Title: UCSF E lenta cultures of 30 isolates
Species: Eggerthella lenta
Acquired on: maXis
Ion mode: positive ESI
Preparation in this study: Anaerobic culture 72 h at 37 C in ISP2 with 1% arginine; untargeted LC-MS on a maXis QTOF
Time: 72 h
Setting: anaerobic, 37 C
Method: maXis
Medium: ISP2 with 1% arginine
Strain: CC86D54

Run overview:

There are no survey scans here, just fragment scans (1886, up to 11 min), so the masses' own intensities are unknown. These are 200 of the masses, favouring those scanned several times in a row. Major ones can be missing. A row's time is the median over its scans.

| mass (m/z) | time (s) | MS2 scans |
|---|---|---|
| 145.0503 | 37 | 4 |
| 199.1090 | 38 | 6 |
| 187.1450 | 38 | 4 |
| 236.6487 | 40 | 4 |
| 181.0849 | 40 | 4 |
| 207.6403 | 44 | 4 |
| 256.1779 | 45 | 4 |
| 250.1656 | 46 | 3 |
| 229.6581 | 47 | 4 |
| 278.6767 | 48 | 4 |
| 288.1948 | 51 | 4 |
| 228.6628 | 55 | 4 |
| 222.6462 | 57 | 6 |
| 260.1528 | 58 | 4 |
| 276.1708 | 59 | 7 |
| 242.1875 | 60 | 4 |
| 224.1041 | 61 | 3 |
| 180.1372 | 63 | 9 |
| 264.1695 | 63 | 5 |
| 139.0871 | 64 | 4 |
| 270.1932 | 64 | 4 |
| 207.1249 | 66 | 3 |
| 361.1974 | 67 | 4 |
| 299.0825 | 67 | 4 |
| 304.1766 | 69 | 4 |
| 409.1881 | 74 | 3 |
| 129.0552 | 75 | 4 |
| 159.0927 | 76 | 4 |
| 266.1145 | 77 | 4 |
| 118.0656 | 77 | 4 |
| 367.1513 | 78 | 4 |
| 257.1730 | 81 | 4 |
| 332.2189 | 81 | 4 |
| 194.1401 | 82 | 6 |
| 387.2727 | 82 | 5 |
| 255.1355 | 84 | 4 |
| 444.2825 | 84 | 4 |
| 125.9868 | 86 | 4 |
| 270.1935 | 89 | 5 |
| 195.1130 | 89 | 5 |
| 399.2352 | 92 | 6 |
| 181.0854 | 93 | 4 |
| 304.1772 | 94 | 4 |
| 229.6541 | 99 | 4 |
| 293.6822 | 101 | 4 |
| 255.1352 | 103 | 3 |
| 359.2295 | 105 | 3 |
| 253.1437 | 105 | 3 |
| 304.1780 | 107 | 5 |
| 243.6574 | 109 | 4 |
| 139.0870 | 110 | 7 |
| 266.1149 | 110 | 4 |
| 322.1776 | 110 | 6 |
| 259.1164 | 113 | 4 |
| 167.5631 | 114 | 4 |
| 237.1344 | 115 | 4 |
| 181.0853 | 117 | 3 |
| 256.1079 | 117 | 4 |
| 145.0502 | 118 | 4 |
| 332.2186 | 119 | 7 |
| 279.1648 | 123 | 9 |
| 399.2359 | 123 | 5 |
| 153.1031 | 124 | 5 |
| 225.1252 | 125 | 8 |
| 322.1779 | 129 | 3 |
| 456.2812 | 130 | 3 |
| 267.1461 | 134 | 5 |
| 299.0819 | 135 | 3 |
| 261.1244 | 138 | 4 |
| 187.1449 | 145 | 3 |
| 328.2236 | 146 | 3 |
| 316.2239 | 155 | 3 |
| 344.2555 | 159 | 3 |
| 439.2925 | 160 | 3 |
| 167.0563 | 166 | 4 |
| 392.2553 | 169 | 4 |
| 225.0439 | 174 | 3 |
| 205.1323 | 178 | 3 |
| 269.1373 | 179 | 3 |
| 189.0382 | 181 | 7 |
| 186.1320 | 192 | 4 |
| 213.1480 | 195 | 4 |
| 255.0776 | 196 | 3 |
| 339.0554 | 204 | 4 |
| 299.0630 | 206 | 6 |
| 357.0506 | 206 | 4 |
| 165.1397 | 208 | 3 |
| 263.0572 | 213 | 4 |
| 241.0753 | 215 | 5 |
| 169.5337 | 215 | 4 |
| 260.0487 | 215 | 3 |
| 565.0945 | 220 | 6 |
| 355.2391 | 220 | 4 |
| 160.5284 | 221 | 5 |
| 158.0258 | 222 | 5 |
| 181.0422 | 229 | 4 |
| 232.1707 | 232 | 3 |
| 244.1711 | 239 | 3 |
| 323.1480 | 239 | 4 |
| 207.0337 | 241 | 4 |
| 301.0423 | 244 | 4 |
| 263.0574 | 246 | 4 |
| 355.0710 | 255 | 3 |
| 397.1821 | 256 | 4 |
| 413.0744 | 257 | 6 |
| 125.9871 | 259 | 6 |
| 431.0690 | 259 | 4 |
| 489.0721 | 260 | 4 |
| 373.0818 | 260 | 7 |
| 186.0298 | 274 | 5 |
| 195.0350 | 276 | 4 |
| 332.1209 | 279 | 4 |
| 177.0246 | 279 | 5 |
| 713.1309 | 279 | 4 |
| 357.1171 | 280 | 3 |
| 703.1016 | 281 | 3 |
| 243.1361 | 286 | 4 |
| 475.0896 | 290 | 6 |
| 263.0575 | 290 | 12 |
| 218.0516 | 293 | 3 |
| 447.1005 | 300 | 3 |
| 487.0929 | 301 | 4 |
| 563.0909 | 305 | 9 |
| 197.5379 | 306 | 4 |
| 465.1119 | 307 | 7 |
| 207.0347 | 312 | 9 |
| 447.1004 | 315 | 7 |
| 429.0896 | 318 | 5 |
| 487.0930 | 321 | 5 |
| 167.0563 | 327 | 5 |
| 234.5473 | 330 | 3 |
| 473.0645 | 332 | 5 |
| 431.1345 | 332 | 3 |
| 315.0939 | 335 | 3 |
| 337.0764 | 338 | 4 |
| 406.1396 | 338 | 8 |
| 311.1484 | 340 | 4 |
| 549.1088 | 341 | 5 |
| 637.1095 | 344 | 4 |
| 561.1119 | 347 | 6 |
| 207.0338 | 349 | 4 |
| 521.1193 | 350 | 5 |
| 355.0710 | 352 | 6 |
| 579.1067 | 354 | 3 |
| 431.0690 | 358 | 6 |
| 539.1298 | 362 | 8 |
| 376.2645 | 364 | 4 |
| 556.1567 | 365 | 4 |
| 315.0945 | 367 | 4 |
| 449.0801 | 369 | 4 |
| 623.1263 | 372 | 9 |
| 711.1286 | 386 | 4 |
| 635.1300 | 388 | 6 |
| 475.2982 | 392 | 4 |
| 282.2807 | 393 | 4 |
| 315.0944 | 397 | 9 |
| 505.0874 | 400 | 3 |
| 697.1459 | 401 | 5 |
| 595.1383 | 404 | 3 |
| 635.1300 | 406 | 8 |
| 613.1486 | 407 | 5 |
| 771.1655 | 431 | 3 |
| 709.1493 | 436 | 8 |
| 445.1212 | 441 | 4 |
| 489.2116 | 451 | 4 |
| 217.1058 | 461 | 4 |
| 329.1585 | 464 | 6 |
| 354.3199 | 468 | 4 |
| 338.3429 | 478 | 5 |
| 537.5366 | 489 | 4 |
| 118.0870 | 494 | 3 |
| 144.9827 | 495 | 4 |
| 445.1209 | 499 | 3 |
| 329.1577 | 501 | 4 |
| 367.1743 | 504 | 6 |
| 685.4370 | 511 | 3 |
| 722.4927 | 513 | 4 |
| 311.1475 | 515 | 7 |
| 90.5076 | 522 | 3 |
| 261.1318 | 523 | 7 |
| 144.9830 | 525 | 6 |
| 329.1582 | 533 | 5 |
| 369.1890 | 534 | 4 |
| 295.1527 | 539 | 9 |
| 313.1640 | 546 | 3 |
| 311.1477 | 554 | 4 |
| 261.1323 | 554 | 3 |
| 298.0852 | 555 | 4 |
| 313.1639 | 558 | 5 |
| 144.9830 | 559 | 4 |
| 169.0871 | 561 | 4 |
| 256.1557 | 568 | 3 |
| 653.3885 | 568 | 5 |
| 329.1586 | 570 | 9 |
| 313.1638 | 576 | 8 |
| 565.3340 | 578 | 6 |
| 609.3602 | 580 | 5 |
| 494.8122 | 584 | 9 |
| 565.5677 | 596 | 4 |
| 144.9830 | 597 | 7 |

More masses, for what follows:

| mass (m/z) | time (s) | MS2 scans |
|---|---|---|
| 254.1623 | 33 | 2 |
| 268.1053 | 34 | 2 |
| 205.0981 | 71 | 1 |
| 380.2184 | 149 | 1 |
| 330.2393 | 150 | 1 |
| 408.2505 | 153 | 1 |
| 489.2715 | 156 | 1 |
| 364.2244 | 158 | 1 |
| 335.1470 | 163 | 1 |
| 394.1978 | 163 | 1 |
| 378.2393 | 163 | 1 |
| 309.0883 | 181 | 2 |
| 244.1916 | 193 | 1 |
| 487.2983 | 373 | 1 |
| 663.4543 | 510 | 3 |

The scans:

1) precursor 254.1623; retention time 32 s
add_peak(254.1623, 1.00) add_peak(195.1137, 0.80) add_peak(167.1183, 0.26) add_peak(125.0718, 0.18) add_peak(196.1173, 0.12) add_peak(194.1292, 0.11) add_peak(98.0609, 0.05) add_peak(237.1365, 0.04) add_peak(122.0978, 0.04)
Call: [M+H]+ of C11H19N5O2; a weak lead is Verpacamide A, NC(N)=NCCCC1NC(=O)C2CCCN2C1=O or something close to it. Confidence 0.67. Class: Carboxylic acids and derivatives.
Assigned peaks:
254.1623 precursor
237.1365 C11H17N4O2+ (NH3 lost)
195.1137 C10H15N2O2+ (CH5N3 lost)
194.1292 C10H16N3O+ (CH4N2O lost)
167.1183 C9H15N2O+ (C2H5N3O lost)
125.0718 C6H9N2O+
98.0609 C5H8NO+

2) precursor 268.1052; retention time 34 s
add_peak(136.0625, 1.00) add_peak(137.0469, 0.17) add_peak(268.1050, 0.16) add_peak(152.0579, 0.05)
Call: [M+H]+ of C10H13N5O4, probably Adenosine, Nc1ncnc2c1ncn2C1OC(CO)C(O)C1O. Confidence 0.84.
Structure candidates for C10H13N5O4 [M+H]+, most likely first:
0.84 Adenosine, Nc1ncnc2c1ncn2C1OC(CO)C(O)C1O
0.16 something else
Assigned peaks:
268.1050 precursor
137.0469 C5H5N4O+
136.0625 C5H6N5+ protonated adenine

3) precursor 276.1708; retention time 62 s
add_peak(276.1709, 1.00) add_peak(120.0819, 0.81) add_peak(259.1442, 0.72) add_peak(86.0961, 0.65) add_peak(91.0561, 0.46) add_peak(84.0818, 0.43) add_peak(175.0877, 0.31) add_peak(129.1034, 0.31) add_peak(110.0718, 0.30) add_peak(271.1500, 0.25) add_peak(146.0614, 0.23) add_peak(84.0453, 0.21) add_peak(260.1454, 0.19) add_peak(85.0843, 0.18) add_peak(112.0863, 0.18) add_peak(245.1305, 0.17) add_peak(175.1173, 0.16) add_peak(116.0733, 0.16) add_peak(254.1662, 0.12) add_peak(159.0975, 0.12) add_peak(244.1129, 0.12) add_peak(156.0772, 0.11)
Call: C15H22N3O2+; most likely C15H21N3O2 as [M+H]+. No structure assigned. Confidence 0.80.
Assigned peaks:
276.1709 precursor
259.1442 C15H19N2O2+ (NH3 lost)
175.0877 C10H11N2O+
156.0772 C6H10N3O2+
129.1034 C6H13N2O+
120.0819 C8H10N+
112.0863 C5H10N3+
110.0718 C5H8N3+
86.0961 C5H12N+
84.0818 C5H10N+
84.0453 C4H6NO+

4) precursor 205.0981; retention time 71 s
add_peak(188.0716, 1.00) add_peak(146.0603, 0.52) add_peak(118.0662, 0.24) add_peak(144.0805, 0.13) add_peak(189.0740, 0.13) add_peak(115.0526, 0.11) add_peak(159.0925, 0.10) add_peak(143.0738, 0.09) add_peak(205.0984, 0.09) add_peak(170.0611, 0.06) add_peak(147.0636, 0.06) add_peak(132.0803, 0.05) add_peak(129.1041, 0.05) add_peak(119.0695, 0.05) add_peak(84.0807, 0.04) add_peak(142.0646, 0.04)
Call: [M+H]+ of Tryptophan (C11H12N2O2); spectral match. NC(Cc1c[nH]c2ccccc12)C(=O)O.
Assigned peaks:
205.0984 precursor
188.0716 C11H10NO2+ (NH3 lost)
170.0611 C11H8NO+ (H2O + NH3 lost)
159.0925 C10H11N2+ tryptophan immonium
146.0603 C9H8NO+ (C2H5NO lost)
144.0805 C10H10N+ (CH3NO2 lost)
142.0646 C10H8N+ (CH5NO2 lost)
132.0803 C9H10N+ (*Cc1c[nH]c2ccccc12)
118.0662 C8H8N+ (*c1c[nH]c2ccccc12)

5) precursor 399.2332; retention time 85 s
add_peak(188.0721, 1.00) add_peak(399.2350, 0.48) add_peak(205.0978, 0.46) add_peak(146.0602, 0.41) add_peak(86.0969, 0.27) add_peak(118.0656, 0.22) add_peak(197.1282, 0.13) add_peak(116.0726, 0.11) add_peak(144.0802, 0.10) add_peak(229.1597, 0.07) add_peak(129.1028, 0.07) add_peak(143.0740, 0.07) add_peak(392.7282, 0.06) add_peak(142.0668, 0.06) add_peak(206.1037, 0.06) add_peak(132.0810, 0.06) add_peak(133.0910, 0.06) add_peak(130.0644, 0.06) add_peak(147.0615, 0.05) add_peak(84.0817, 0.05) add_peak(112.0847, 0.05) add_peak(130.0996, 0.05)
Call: [M+H]+ of C17H30N6O5; a weak lead is Pyroglutamylisoleucylarginine, CCC(C)C(NC(=O)C1CCC(=O)N1)C(=O)NC(CCCN=C(N)N)C(=O)O or something close to it. Confidence 0.64.
Assigned peaks:
399.2350 precursor
205.0978 C11H13N2O2+
197.1282 C10H17N2O2+
188.0721 C11H10NO2+
146.0602 C9H8NO+
144.0802 C10H10N+
132.0810 C9H10N+
130.0644 C9H8N+
129.1028 C6H13N2O+
118.0656 C8H8N+
86.0969 C5H12N+
84.0817 C5H10N+

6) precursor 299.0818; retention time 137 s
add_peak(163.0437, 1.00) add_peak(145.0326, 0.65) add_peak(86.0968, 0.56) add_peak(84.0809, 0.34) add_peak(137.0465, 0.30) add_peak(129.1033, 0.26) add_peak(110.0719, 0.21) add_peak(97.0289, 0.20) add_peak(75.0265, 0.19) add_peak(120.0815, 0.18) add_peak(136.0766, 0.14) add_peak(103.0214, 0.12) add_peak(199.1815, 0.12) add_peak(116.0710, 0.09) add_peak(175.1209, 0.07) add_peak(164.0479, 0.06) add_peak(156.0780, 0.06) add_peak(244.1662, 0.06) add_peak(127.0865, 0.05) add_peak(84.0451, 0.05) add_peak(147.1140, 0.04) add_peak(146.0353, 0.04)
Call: [M+H]+ of C11H14N4O4S, probably 5'-Methylthioinosine, CSCC1OC(n2cnc3c(=O)[nH]cnc32)C(O)C1O. Confidence 0.75.
Structure candidates for C11H14N4O4S [M+H]+, most likely first:
0.75 5'-Methylthioinosine, CSCC1OC(n2cnc3c(=O)[nH]cnc32)C(O)C1O
0.25 something else
Assigned peaks:
163.0437 C6H11O3S+ (*C1OC(CSC)C(O)C1O)
145.0326 C6H9O2S+
137.0465 C5H5N4O+ (*n1cnc2c(=O)[nH]cnc21)
136.0766 C8H10NO+
127.0865 C6H11N2O+
120.0815 C8H10N+
116.0710 C5H10NO2+
110.0719 C5H8N3+
103.0214 C4H7OS+
97.0289 C5H5O2+
86.0968 C5H12N+
84.0809 C5H10N+
84.0451 C4H6NO+
75.0265 C3H7S+

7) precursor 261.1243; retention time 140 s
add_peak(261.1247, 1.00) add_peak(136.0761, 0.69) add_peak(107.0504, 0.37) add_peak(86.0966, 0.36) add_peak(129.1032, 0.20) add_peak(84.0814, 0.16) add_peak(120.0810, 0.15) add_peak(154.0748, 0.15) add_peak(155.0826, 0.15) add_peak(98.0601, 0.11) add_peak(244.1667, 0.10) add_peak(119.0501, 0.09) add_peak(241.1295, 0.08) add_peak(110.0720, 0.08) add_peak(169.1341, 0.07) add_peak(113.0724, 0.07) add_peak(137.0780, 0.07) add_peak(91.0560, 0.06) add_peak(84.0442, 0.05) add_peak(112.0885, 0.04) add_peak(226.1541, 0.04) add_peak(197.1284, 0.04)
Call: [M+H]+ of C14H16N2O3; a weak lead is cyclo(tyrosyl-prolyl), O=C1NC(Cc2ccc(O)cc2)C(=O)N2CCCC12 or something close to it. Confidence 0.67.
Assigned peaks:
261.1247 precursor
155.0826 C7H11N2O2+
154.0748 C7H10N2O2+•
136.0761 C8H10NO+
129.1032 C6H13N2O+
120.0810 C8H10N+
119.0501 C8H7O+
98.0601 C5H8NO+
86.0966 C5H12N+
84.0814 C5H10N+
84.0442 C4H6NO+

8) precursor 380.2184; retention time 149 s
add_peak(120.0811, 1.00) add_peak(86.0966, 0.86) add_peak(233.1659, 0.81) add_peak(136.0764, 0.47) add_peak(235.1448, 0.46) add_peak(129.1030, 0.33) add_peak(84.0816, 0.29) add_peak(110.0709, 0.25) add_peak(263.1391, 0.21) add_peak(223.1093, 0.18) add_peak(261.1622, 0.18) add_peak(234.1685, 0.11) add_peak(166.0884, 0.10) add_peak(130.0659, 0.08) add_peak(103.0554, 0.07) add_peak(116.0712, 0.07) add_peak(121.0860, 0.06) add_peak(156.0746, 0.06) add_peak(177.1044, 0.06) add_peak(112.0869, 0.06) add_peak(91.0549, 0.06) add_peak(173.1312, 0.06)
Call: [M+H]+ of C19H29N3O5; a weak lead is Leu-Phe-Thr, CC(C)CC(N)C(=O)NC(Cc1ccccc1)C(=O)NC(C(=O)O)C(C)O or something close to it. Confidence 0.52.
Structure candidates for C19H29N3O5 [M+H]+, most likely first:
0.10 Leu-Phe-Thr, CC(C)CC(N)C(=O)NC(Cc1ccccc1)C(=O)NC(C(=O)O)C(C)O
0.90 something else
Assigned peaks:
263.1391 C14H19N2O3+
235.1448 C13H19N2O2+
233.1659 C14H21N2O+
223.1093 C11H15N2O3+
136.0764 C8H10NO+
130.0659 C9H8N+
129.1030 C6H13N2O+
120.0811 C8H10N+
116.0712 C5H10NO2+
112.0869 C5H10N3+
110.0709 C5H8N3+
103.0554 C8H7+
91.0549 C7H7+
86.0966 C5H12N+
84.0816 C5H10N+

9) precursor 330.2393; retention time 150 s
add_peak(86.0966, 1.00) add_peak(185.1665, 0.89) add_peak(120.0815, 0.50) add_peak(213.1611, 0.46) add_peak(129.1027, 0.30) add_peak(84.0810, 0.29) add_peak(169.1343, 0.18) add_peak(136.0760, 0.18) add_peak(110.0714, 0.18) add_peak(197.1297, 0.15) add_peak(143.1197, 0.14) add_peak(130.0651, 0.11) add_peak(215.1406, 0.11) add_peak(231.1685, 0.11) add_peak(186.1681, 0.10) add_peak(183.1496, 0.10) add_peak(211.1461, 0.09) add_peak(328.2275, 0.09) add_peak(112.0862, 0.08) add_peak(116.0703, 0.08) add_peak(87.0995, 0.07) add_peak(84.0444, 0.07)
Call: [M+H]+ of C16H31N3O4; a weak lead is Ile-Val-Val, CCC(C)C(N)C(=O)NC(C(=O)NC(C(=O)O)C(C)C)C(C)C or something close to it. Confidence 0.51.
Assigned peaks:
215.1406 C10H19N2O3+
213.1611 C11H21N2O2+
197.1297 C10H17N2O2+
183.1496 C10H19N2O+
169.1343 C9H17N2O+
136.0760 C8H10NO+
130.0651 C9H8N+
129.1027 C6H13N2O+
120.0815 C8H10N+
116.0703 C5H10NO2+
112.0862 C5H10N3+
110.0714 C5H8N3+
86.0966 C5H12N+
84.0810 C5H10N+
84.0444 C4H6NO+

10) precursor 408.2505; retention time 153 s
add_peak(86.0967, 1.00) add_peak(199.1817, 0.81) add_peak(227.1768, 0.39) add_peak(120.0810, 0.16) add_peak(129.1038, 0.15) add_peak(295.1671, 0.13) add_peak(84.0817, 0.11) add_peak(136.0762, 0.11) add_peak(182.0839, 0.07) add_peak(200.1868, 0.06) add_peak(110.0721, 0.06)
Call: Likely Leu-Leu-Tyr, CC(C)CC(N)C(=O)NC(CC(C)C)C(=O)NC(Cc1ccc(O)cc1)C(=O)O or a close isomer (C21H33N3O5, [M+H]+). Confidence 0.88.
Structure candidates for C21H33N3O5 [M+H]+, most likely first:
0.07 Leu-Leu-Tyr, CC(C)CC(N)C(=O)NC(CC(C)C)C(=O)NC(Cc1ccc(O)cc1)C(=O)O
0.05 Leu-Ile-Tyr, CCC(C)C(NC(=O)C(N)CC(C)C)C(=O)NC(Cc1ccc(O)cc1)C(=O)O
0.03 Ile-Leu-Tyr, CCC(C)C(N)C(=O)NC(CC(C)C)C(=O)NC(Cc1ccc(O)cc1)C(=O)O
0.85 something else
Assigned peaks:
295.1671 C15H23N2O4+
227.1768 C12H23N2O2+
199.1817 C11H23N2O+
136.0762 C8H10NO+
120.0810 C8H10N+
110.0721 C5H8N3+
86.0967 C5H12N+
84.0817 C5H10N+

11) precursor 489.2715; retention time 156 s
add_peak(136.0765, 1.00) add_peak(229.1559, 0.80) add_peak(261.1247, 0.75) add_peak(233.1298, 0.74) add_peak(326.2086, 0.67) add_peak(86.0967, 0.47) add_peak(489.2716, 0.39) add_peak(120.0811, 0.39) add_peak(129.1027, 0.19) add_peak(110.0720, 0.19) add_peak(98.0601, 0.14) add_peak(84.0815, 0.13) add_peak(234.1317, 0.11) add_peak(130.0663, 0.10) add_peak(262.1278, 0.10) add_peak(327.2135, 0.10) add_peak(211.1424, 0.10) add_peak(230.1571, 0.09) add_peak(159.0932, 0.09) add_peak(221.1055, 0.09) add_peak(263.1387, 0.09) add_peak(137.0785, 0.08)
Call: [M+H]+ of C25H36N4O6; a weak lead is CC(C)CC(N)C(=O)N1CCCC1C(=O)NC(Cc1ccc(O)cc1)C(=O)N1CCCC1C(=O)O or something close to it. Confidence 0.51.
Assigned peaks:
489.2716 precursor
326.2086 C16H28N3O4+
263.1387 C14H19N2O3+
261.1247 C14H17N2O3+
233.1298 C13H17N2O2+
229.1559 C11H21N2O3+
136.0765 C8H10NO+
130.0663 C9H8N+
129.1027 C6H13N2O+
120.0811 C8H10N+
110.0720 C5H8N3+
98.0601 C5H8NO+
86.0967 C5H12N+
84.0815 C5H10N+

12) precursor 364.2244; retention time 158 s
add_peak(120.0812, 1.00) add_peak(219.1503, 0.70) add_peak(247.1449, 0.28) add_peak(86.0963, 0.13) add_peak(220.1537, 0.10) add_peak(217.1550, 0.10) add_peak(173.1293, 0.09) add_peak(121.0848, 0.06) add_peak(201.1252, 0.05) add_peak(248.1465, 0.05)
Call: [M+H]+ of C19H29N3O4; a weak lead is Val-Phe-Val, CC(C)C(N)C(=O)NC(Cc1ccccc1)C(=O)NC(C(=O)O)C(C)C or something close to it. Confidence 0.52.
Assigned peaks:
247.1449 C14H19N2O2+
219.1503 C13H19N2O+
217.1550 C10H21N2O3+
173.1293 C8H17N2O2+
120.0812 C8H10N+
86.0963 C5H12N+

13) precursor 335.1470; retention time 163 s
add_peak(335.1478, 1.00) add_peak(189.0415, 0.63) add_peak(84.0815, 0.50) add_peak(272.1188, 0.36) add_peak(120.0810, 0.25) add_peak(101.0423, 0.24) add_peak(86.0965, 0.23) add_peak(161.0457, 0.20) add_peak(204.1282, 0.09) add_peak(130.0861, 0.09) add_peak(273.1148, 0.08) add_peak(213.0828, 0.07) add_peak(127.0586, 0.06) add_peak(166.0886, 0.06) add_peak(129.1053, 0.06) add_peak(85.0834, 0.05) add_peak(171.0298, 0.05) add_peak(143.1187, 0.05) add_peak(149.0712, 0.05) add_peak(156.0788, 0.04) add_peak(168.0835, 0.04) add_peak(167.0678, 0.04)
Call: Tentatively Lipoyllysine, NC(CCCCNC(=O)CCCCC1CCSS1)C(=O)O (C14H26N2O3S2, [M+H]+). Confidence 0.60.
Structure candidates for C14H26N2O3S2 [M+H]+, most likely first:
0.60 Lipoyllysine, NC(CCCCNC(=O)CCCCC1CCSS1)C(=O)O
0.05 6-amino-2-[5-(dithiolan-3-yl)pentanoylamino]hexanoic acid, NCCCCC(NC(=O)CCCCC1CCSS1)C(=O)O
0.35 something else
Assigned peaks:
335.1478 precursor
272.1188 C12H20N2O3S+•
213.0828 C10H15NO2S+•
189.0415 C8H13OS2+
171.0298 C8H11S2+
168.0835 C9H14NS+
167.0678 C5H15N2S2+
161.0457 C7H13S2+
149.0712 C8H9N2O+
143.1187 C7H15N2O+
130.0861 C6H12NO2+
127.0586 C7H11S+
120.0810 C8H10N+
101.0423 C5H9S+
86.0965 C5H12N+
84.0815 C5H10N+

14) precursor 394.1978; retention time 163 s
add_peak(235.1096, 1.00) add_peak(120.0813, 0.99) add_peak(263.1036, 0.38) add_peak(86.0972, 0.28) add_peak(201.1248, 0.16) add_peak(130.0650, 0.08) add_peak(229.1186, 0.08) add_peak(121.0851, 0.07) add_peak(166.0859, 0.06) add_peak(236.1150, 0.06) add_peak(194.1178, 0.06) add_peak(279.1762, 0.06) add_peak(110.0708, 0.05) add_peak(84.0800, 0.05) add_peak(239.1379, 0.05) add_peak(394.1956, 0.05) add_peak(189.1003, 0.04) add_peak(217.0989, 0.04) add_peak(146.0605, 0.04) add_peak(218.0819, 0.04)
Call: [M+H]+ of C19H27N3O6; a weak lead is Leu-Phe-Asp, CC(C)CC(N)C(=O)NC(Cc1ccccc1)C(=O)NC(CC(=O)O)C(=O)O or something close to it. Confidence 0.51.
Assigned peaks:
394.1956 precursor
263.1036 C13H15N2O4+
235.1096 C12H15N2O3+
229.1186 C10H17N2O4+
218.0819 C12H12NO3+
217.0989 C12H13N2O2+
201.1248 C9H17N2O3+
194.1178 C11H16NO2+
166.0859 C9H12NO2+
146.0605 C9H8NO+
130.0650 C9H8N+
120.0813 C8H10N+
110.0708 C5H8N3+
86.0972 C5H12N+
84.0800 C5H10N+

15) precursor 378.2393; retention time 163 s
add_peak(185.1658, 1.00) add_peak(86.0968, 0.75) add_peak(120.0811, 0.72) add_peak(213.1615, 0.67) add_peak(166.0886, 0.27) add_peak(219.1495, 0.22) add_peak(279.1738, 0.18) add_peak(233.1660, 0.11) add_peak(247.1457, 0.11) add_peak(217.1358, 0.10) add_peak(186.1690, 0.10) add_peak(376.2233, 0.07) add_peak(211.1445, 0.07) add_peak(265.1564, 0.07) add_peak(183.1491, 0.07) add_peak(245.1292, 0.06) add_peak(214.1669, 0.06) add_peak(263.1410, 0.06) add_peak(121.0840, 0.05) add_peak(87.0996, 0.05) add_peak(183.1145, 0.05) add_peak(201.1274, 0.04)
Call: [M+H]+ of C20H31N3O4; a weak lead is Val-Leu-Phe, CC(C)CC(NC(=O)C(N)C(C)C)C(=O)NC(Cc1ccccc1)C(=O)O or something close to it. Confidence 0.51.
Assigned peaks:
279.1738 C18H21N3+•
265.1564 C14H21N2O3+
263.1410 C14H19N2O3+
247.1457 C14H19N2O2+
245.1292 C14H17N2O2+
233.1660 C14H21N2O+
219.1495 C13H19N2O+
213.1615 C11H21N2O2+
211.1445 C11H19N2O2+
201.1274 C14H17O+
185.1658 C10H21N2O+
183.1491 C10H19N2O+
120.0811 C8H10N+
86.0968 C5H12N+

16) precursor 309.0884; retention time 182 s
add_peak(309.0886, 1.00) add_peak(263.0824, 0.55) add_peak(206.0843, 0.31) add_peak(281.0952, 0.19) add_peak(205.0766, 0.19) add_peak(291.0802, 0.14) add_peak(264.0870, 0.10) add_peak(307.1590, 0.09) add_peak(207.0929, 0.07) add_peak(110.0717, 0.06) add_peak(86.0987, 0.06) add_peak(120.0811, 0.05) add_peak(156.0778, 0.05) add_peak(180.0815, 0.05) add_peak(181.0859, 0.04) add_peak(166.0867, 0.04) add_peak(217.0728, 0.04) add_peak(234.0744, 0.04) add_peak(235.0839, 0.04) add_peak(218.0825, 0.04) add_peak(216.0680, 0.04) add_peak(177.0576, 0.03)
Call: [M+H]+ of C17H12N2O4, probably Flazin, O=C(O)c1cc2c([nH]c3ccccc32)c(-c2ccc(CO)o2)n1. Confidence 0.78.
Structure candidates for C17H12N2O4 [M+H]+, most likely first:
0.78 Flazin, O=C(O)c1cc2c([nH]c3ccccc32)c(-c2ccc(CO)o2)n1
0.22 something else
Assigned peaks:
309.0886 precursor
263.0824 C16H11N2O2+ (CH2O2 lost)
207.0929 C14H11N2+
206.0843 C14H10N2+•
205.0766 C14H9N2+
180.0815 C13H10N+

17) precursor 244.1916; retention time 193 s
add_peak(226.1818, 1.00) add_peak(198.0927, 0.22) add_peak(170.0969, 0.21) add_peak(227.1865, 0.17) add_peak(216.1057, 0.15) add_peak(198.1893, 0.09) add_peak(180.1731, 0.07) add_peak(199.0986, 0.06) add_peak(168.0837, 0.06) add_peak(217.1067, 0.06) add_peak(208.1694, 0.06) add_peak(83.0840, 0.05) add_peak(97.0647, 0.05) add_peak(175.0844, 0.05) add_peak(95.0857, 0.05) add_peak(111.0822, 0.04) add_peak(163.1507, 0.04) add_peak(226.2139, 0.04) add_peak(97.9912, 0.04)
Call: [M+H]+ of C13H25NO3; a weak lead is N-Undecanoylglycine, CCCCCCCCCCC(=O)NCC(=O)O or something close to it. Confidence 0.58.
Structure candidates for C13H25NO3 [M+H]+, most likely first:
0.43 N-Undecanoylglycine, CCCCCCCCCCC(=O)NCC(=O)O
0.57 something else
Assigned peaks:
226.1818 C13H24NO2+ (H2O lost)
208.1694 C13H22NO+ (2 H2O lost)
97.0647 C6H9O+
95.0857 C7H11+

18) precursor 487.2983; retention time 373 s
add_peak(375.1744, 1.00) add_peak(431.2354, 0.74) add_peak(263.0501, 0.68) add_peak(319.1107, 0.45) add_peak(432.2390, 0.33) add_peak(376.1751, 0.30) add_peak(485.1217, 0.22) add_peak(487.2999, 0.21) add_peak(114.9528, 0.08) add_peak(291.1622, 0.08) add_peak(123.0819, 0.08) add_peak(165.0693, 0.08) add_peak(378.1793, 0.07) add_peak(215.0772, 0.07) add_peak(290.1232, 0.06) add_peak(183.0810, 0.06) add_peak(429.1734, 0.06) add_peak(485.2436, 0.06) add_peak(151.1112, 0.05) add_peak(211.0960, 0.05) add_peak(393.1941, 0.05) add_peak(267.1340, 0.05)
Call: Tentatively CC(C)(C)c1cc2c(c(C(C)(C)C)c1)OP(=O)(O)Oc1c(cc(C(C)(C)C)cc1C(C)(C)C)C2 (C29H43O4P, [M+H]+). Confidence 0.53.
Structure candidates for C29H43O4P [M+H]+, most likely first:
0.53 CC(C)(C)c1cc2c(c(C(C)(C)C)c1)OP(=O)(O)Oc1c(cc(C(C)(C)C)cc1C(C)(C)C)C2
0.03 COP1(=O)Oc2c(cc(C(C)(C)C)cc2C(C)(C)C)-c2cc(C(C)(C)C)cc(C(C)(C)C)c2O1
0.03 CC(C)(C)c1cc(C(C)(C)C)c2cc1Cc1cc(c(C(C)(C)C)cc1C(C)(C)C)OP(=O)(O)O2
0.41 something else
Assigned peaks:
487.2999 precursor
431.2354 C25H36O4P+ (C4H8 lost)
375.1744 C21H28O4P+
319.1107 C17H20O4P+
183.0810 C13H11O+
165.0693 C13H9+
151.1112 C10H15O+

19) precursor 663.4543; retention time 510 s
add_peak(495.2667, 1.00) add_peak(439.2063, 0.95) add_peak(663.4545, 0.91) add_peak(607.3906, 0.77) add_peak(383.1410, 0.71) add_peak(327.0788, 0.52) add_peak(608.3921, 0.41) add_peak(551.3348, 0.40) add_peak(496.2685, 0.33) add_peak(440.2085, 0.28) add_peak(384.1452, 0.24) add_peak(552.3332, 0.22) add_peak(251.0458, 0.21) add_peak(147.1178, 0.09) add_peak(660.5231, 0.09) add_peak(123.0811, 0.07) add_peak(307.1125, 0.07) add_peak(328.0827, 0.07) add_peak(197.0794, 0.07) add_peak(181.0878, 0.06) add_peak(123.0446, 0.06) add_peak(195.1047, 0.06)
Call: Formula C42H63O4P, ion [M+H]+. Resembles Tris(2,4-di-tert-butylphenyl)phosphate (CC(C)(C)c1ccc(OP(=O)(Oc2ccc(C(C)(C)C)cc2C(C)(C)C)Oc2ccc(C(C)(C)C)cc2C(C)(C)C)c(C(C)(C)C)c1) but not peak for peak; possibly an isomer.
Assigned peaks:
663.4545 precursor
607.3906 C38H56O4P+ (C4H8 lost)
495.2667 C30H40O4P+
439.2063 C26H32O4P+
383.1410 C22H24O4P+
327.0788 C18H16O4P+

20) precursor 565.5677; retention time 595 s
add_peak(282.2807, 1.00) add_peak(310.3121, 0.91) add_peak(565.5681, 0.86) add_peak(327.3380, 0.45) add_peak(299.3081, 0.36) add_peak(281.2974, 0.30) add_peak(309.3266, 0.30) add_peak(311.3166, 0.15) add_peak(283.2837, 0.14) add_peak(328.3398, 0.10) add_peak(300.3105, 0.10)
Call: Likely N-[2-(hexadecanoylamino)ethyl]octadecanamide, CCCCCCCCCCCCCCCCCC(=O)NCCNC(=O)CCCCCCCCCCCCCCC or a close isomer (C36H72N2O2, [M+H]+). Confidence 0.73.
Assigned peaks:
565.5681 precursor
327.3380 C20H43N2O+
310.3121 C20H40NO+
309.3266 C20H41N2+
299.3081 C18H39N2O+
282.2807 C18H36NO+
281.2974 C18H37N2+

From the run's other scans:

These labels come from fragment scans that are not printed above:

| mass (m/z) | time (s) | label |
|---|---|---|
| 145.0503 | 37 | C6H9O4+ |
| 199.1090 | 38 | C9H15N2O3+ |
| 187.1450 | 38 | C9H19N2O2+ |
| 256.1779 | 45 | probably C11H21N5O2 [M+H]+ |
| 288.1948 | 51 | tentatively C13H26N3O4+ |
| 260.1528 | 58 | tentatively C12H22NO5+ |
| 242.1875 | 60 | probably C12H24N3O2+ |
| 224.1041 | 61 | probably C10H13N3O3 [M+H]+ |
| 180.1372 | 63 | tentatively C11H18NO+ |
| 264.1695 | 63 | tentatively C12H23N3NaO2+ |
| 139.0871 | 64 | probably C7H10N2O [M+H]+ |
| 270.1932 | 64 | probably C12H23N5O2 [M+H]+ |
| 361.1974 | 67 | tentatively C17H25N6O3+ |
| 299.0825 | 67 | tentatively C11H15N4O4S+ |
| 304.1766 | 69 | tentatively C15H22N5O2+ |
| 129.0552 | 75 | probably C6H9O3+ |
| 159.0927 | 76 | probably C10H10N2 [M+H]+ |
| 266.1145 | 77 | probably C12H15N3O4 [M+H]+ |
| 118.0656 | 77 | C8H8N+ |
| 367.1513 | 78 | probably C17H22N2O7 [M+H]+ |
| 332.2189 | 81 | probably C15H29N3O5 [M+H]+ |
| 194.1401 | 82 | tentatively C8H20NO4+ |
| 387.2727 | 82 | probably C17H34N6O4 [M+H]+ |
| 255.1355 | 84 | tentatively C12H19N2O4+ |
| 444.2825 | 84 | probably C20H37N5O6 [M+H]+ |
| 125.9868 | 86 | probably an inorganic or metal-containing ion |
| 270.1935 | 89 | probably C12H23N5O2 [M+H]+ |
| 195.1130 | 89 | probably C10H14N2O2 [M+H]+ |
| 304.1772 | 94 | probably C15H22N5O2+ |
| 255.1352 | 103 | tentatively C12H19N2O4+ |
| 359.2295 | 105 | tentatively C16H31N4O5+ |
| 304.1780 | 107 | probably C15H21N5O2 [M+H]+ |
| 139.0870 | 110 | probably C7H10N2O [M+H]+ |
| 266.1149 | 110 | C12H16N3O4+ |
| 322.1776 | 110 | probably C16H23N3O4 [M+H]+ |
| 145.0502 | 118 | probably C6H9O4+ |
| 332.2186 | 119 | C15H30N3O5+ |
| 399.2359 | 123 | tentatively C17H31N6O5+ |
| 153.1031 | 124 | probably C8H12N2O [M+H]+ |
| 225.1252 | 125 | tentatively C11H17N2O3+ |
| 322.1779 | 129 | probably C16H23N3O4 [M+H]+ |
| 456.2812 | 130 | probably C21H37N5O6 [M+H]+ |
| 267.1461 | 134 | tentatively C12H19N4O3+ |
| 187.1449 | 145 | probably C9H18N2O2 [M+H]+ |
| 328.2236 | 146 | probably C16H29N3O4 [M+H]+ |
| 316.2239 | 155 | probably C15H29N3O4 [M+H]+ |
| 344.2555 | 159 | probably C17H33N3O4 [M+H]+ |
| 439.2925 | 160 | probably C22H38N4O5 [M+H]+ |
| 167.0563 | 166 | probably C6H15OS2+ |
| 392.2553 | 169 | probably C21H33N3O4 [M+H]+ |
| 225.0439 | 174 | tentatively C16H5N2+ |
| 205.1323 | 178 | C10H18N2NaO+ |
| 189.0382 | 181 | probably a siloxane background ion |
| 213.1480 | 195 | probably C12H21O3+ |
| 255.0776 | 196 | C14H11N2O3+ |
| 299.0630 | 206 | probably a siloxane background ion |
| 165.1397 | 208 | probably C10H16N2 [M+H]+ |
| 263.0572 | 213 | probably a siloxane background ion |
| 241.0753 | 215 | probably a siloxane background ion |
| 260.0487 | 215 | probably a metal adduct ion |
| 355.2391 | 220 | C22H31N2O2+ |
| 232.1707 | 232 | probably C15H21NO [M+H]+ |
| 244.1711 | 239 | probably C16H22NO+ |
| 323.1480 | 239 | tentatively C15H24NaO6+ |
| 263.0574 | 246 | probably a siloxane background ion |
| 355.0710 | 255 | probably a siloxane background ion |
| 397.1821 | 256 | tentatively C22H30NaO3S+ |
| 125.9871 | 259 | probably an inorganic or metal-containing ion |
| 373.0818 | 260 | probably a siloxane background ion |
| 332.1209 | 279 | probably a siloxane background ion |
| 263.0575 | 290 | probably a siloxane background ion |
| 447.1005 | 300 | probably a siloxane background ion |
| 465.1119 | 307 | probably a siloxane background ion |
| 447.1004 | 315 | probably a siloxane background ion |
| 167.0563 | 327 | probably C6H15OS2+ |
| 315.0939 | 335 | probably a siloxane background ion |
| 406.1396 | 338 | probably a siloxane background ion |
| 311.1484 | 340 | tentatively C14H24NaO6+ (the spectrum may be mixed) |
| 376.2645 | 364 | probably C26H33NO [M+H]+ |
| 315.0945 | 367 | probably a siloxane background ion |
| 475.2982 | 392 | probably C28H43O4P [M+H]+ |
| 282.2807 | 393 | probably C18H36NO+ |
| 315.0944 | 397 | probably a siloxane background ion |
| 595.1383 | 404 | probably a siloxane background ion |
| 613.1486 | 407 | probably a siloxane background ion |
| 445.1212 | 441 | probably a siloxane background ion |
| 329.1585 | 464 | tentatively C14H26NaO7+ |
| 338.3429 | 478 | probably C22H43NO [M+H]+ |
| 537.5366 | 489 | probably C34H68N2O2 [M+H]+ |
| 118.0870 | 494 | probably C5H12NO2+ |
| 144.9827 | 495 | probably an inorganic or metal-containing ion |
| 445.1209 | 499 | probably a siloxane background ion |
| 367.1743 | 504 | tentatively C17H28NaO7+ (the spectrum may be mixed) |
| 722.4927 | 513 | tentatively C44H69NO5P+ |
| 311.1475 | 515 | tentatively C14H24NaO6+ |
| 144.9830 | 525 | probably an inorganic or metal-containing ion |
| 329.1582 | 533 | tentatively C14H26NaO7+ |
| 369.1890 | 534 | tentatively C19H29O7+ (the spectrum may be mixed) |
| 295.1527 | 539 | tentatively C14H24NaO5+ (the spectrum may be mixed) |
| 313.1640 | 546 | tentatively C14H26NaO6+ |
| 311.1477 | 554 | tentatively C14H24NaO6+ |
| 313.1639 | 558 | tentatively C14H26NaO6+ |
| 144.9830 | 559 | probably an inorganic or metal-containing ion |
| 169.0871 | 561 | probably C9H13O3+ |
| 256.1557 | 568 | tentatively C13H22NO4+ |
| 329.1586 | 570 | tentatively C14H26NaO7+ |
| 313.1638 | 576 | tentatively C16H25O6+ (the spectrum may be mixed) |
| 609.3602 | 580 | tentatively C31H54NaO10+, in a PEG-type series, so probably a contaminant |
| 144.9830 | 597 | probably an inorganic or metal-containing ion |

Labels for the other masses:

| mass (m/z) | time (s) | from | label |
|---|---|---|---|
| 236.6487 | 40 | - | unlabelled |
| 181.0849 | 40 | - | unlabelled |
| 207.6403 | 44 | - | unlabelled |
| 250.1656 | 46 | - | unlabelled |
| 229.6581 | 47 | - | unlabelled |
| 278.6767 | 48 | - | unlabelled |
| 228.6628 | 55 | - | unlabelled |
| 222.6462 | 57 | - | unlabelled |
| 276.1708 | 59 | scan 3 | probably C15H21N3O2 [M+H]+ |
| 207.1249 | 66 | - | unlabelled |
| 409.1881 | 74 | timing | probably [2M+H]+ of the molecule that gives 205.0981 (putatively Tryptophan) |
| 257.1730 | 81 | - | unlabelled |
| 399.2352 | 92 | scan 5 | tentatively Pyroglutamylisoleucylarginine or an isomer, C17H30N6O5 [M+H]+ |
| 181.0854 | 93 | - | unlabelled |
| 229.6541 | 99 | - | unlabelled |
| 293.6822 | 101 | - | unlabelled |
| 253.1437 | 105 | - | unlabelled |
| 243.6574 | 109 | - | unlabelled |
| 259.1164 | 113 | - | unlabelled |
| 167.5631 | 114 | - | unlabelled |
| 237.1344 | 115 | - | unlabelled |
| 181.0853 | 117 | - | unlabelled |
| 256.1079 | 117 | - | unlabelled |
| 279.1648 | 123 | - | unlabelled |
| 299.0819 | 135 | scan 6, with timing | likely 5'-Methylthioinosine, C11H14N4O4S [M+H]+, though it may just be [M+K]+ of the molecule that gives 261.1244 (tentatively cyclo(tyrosyl-prolyl) or an isomer) |
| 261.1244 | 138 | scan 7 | tentatively cyclo(tyrosyl-prolyl) or an isomer, C14H16N2O3 [M+H]+ |
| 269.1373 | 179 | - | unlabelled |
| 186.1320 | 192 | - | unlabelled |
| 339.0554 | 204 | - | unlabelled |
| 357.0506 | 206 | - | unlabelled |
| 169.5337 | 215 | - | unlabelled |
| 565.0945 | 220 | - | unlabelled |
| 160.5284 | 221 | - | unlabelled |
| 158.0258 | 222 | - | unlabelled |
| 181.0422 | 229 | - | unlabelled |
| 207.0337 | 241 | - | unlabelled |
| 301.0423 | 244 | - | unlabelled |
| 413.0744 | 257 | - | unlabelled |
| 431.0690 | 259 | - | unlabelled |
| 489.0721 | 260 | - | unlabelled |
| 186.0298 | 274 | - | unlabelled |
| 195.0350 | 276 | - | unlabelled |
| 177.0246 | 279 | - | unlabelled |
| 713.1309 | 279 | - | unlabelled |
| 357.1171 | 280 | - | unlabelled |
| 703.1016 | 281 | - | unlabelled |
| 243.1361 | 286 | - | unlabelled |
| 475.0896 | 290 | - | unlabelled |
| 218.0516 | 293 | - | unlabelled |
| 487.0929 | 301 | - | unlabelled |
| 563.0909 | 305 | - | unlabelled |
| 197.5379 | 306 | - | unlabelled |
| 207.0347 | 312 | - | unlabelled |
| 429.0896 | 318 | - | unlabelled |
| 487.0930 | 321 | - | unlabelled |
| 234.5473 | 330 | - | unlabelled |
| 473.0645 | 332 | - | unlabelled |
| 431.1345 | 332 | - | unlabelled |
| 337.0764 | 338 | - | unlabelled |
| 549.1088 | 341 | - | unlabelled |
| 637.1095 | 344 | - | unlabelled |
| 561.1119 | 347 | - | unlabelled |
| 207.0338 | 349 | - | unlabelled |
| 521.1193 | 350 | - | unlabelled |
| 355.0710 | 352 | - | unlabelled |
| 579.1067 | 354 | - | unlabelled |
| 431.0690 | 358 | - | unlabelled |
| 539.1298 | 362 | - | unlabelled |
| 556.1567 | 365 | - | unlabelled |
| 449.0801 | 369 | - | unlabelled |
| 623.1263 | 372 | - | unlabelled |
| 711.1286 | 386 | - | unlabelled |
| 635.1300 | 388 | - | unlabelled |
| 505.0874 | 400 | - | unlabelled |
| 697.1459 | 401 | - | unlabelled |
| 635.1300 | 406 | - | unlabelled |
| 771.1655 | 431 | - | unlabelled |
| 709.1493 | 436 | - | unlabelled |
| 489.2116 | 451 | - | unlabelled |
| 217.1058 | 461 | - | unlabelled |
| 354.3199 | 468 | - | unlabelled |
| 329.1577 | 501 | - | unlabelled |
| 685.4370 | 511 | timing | probably [M+Na]+ of the molecule that gives 663.4543 (tentatively Tris(2,4-di-tert-butylphenyl)phosphate or an isomer), usually a lab contaminant |
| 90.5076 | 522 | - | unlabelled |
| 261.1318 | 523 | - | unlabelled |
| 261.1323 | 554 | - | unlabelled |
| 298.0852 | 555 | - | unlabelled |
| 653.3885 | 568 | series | likely a PEG-type polymer or detergent, one of a series 44.026 Da apart in neutral mass |
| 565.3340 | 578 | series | likely a PEG-type polymer or detergent, one of a series 44.026 Da apart in neutral mass |
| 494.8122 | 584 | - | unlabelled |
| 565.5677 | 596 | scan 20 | likely N-[2-(hexadecanoylamino)ethyl]octadecanamide or an isomer, C36H72N2O2 [M+H]+, usually a lab contaminant |
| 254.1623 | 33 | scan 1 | tentatively Verpacamide A or an isomer, C11H19N5O2 [M+H]+ |
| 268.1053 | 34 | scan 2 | likely Adenosine, C10H13N5O4 [M+H]+ |
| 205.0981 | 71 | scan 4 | putatively Tryptophan, C11H12N2O2 [M+H]+ |
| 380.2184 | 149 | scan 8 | tentatively Leu-Phe-Thr or an isomer, C19H29N3O5 [M+H]+ |
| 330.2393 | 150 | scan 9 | tentatively Ile-Val-Val or an isomer, C16H31N3O4 [M+H]+ |
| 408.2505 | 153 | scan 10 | likely Leu-Leu-Tyr or an isomer, C21H33N3O5 [M+H]+ |
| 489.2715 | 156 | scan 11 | tentatively CC(C)CC(N)C(=O)N1CCCC1C(=O)NC(Cc1ccc(O)cc1)C(=O)N1CCCC1C(=O)O or an isomer, C25H36N4O6 [M+H]+ |
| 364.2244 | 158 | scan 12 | tentatively Val-Phe-Val or an isomer, C19H29N3O4 [M+H]+ |
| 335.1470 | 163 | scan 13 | tentatively Lipoyllysine, C14H26N2O3S2 [M+H]+ |
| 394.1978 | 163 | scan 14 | tentatively Leu-Phe-Asp or an isomer, C19H27N3O6 [M+H]+ |
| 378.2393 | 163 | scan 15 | tentatively Val-Leu-Phe or an isomer, C20H31N3O4 [M+H]+ |
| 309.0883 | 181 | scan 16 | likely Flazin, C17H12N2O4 [M+H]+ |
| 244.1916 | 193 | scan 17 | tentatively N-Undecanoylglycine or an isomer, C13H25NO3 [M+H]+ |
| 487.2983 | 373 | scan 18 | tentatively CC(C)(C)c1cc2c(c(C(C)(C)C)c1)OP(=O)(O)Oc1c(cc(C(C)(C)C)cc1C(C)(C)C)C2, C29H43O4P [M+H]+, usually a lab contaminant |
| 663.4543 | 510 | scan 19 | tentatively Tris(2,4-di-tert-butylphenyl)phosphate or an isomer, C42H63O4P [M+H]+, usually a lab contaminant |

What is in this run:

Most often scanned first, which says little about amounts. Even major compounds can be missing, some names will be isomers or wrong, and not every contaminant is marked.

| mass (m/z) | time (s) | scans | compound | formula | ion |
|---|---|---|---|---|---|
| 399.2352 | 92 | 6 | tentatively Pyroglutamylisoleucylarginine or an isomer | C17H30N6O5 | [M+H]+ |
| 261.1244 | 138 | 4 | tentatively cyclo(tyrosyl-prolyl) or an isomer | C14H16N2O3 | [M+H]+ |
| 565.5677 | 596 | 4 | likely N-[2-(hexadecanoylamino)ethyl]octadecanamide or an isomer, usually a lab contaminant | C36H72N2O2 | [M+H]+ |
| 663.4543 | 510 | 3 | tentatively Tris(2,4-di-tert-butylphenyl)phosphate or an isomer, usually a lab contaminant | C42H63O4P | [M+H]+ |
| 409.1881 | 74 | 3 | putatively Tryptophan | C11H12N2O2 | probably [2M+H]+ |
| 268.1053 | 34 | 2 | likely Adenosine | C10H13N5O4 | [M+H]+ |
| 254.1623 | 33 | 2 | tentatively Verpacamide A or an isomer | C11H19N5O2 | [M+H]+ |
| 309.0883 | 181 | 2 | likely Flazin | C17H12N2O4 | [M+H]+ |
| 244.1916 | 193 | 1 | tentatively N-Undecanoylglycine or an isomer | C13H25NO3 | [M+H]+ |
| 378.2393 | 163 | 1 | tentatively Val-Leu-Phe or an isomer | C20H31N3O4 | [M+H]+ |
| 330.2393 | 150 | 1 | tentatively Ile-Val-Val or an isomer | C16H31N3O4 | [M+H]+ |
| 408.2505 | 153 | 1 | likely Leu-Leu-Tyr or an isomer | C21H33N3O5 | [M+H]+ |
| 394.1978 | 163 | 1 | tentatively Leu-Phe-Asp or an isomer | C19H27N3O6 | [M+H]+ |
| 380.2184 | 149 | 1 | tentatively Leu-Phe-Thr or an isomer | C19H29N3O5 | [M+H]+ |
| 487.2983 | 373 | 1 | tentatively CC(C)(C)c1cc2c(c(C(C)(C)C)c1)OP(=O)(O)Oc1c(cc(C(C)(C)C)cc1C(C)(C)C)C2, usually a lab contaminant | C29H43O4P | [M+H]+ |
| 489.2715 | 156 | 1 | tentatively CC(C)CC(N)C(=O)N1CCCC1C(=O)NC(Cc1ccc(O)cc1)C(=O)N1CCCC1C(=O)O or an isomer | C25H36N4O6 | [M+H]+ |
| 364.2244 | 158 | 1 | tentatively Val-Phe-Val or an isomer | C19H29N3O4 | [M+H]+ |
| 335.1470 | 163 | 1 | tentatively Lipoyllysine | C14H26N2O3S2 | [M+H]+ |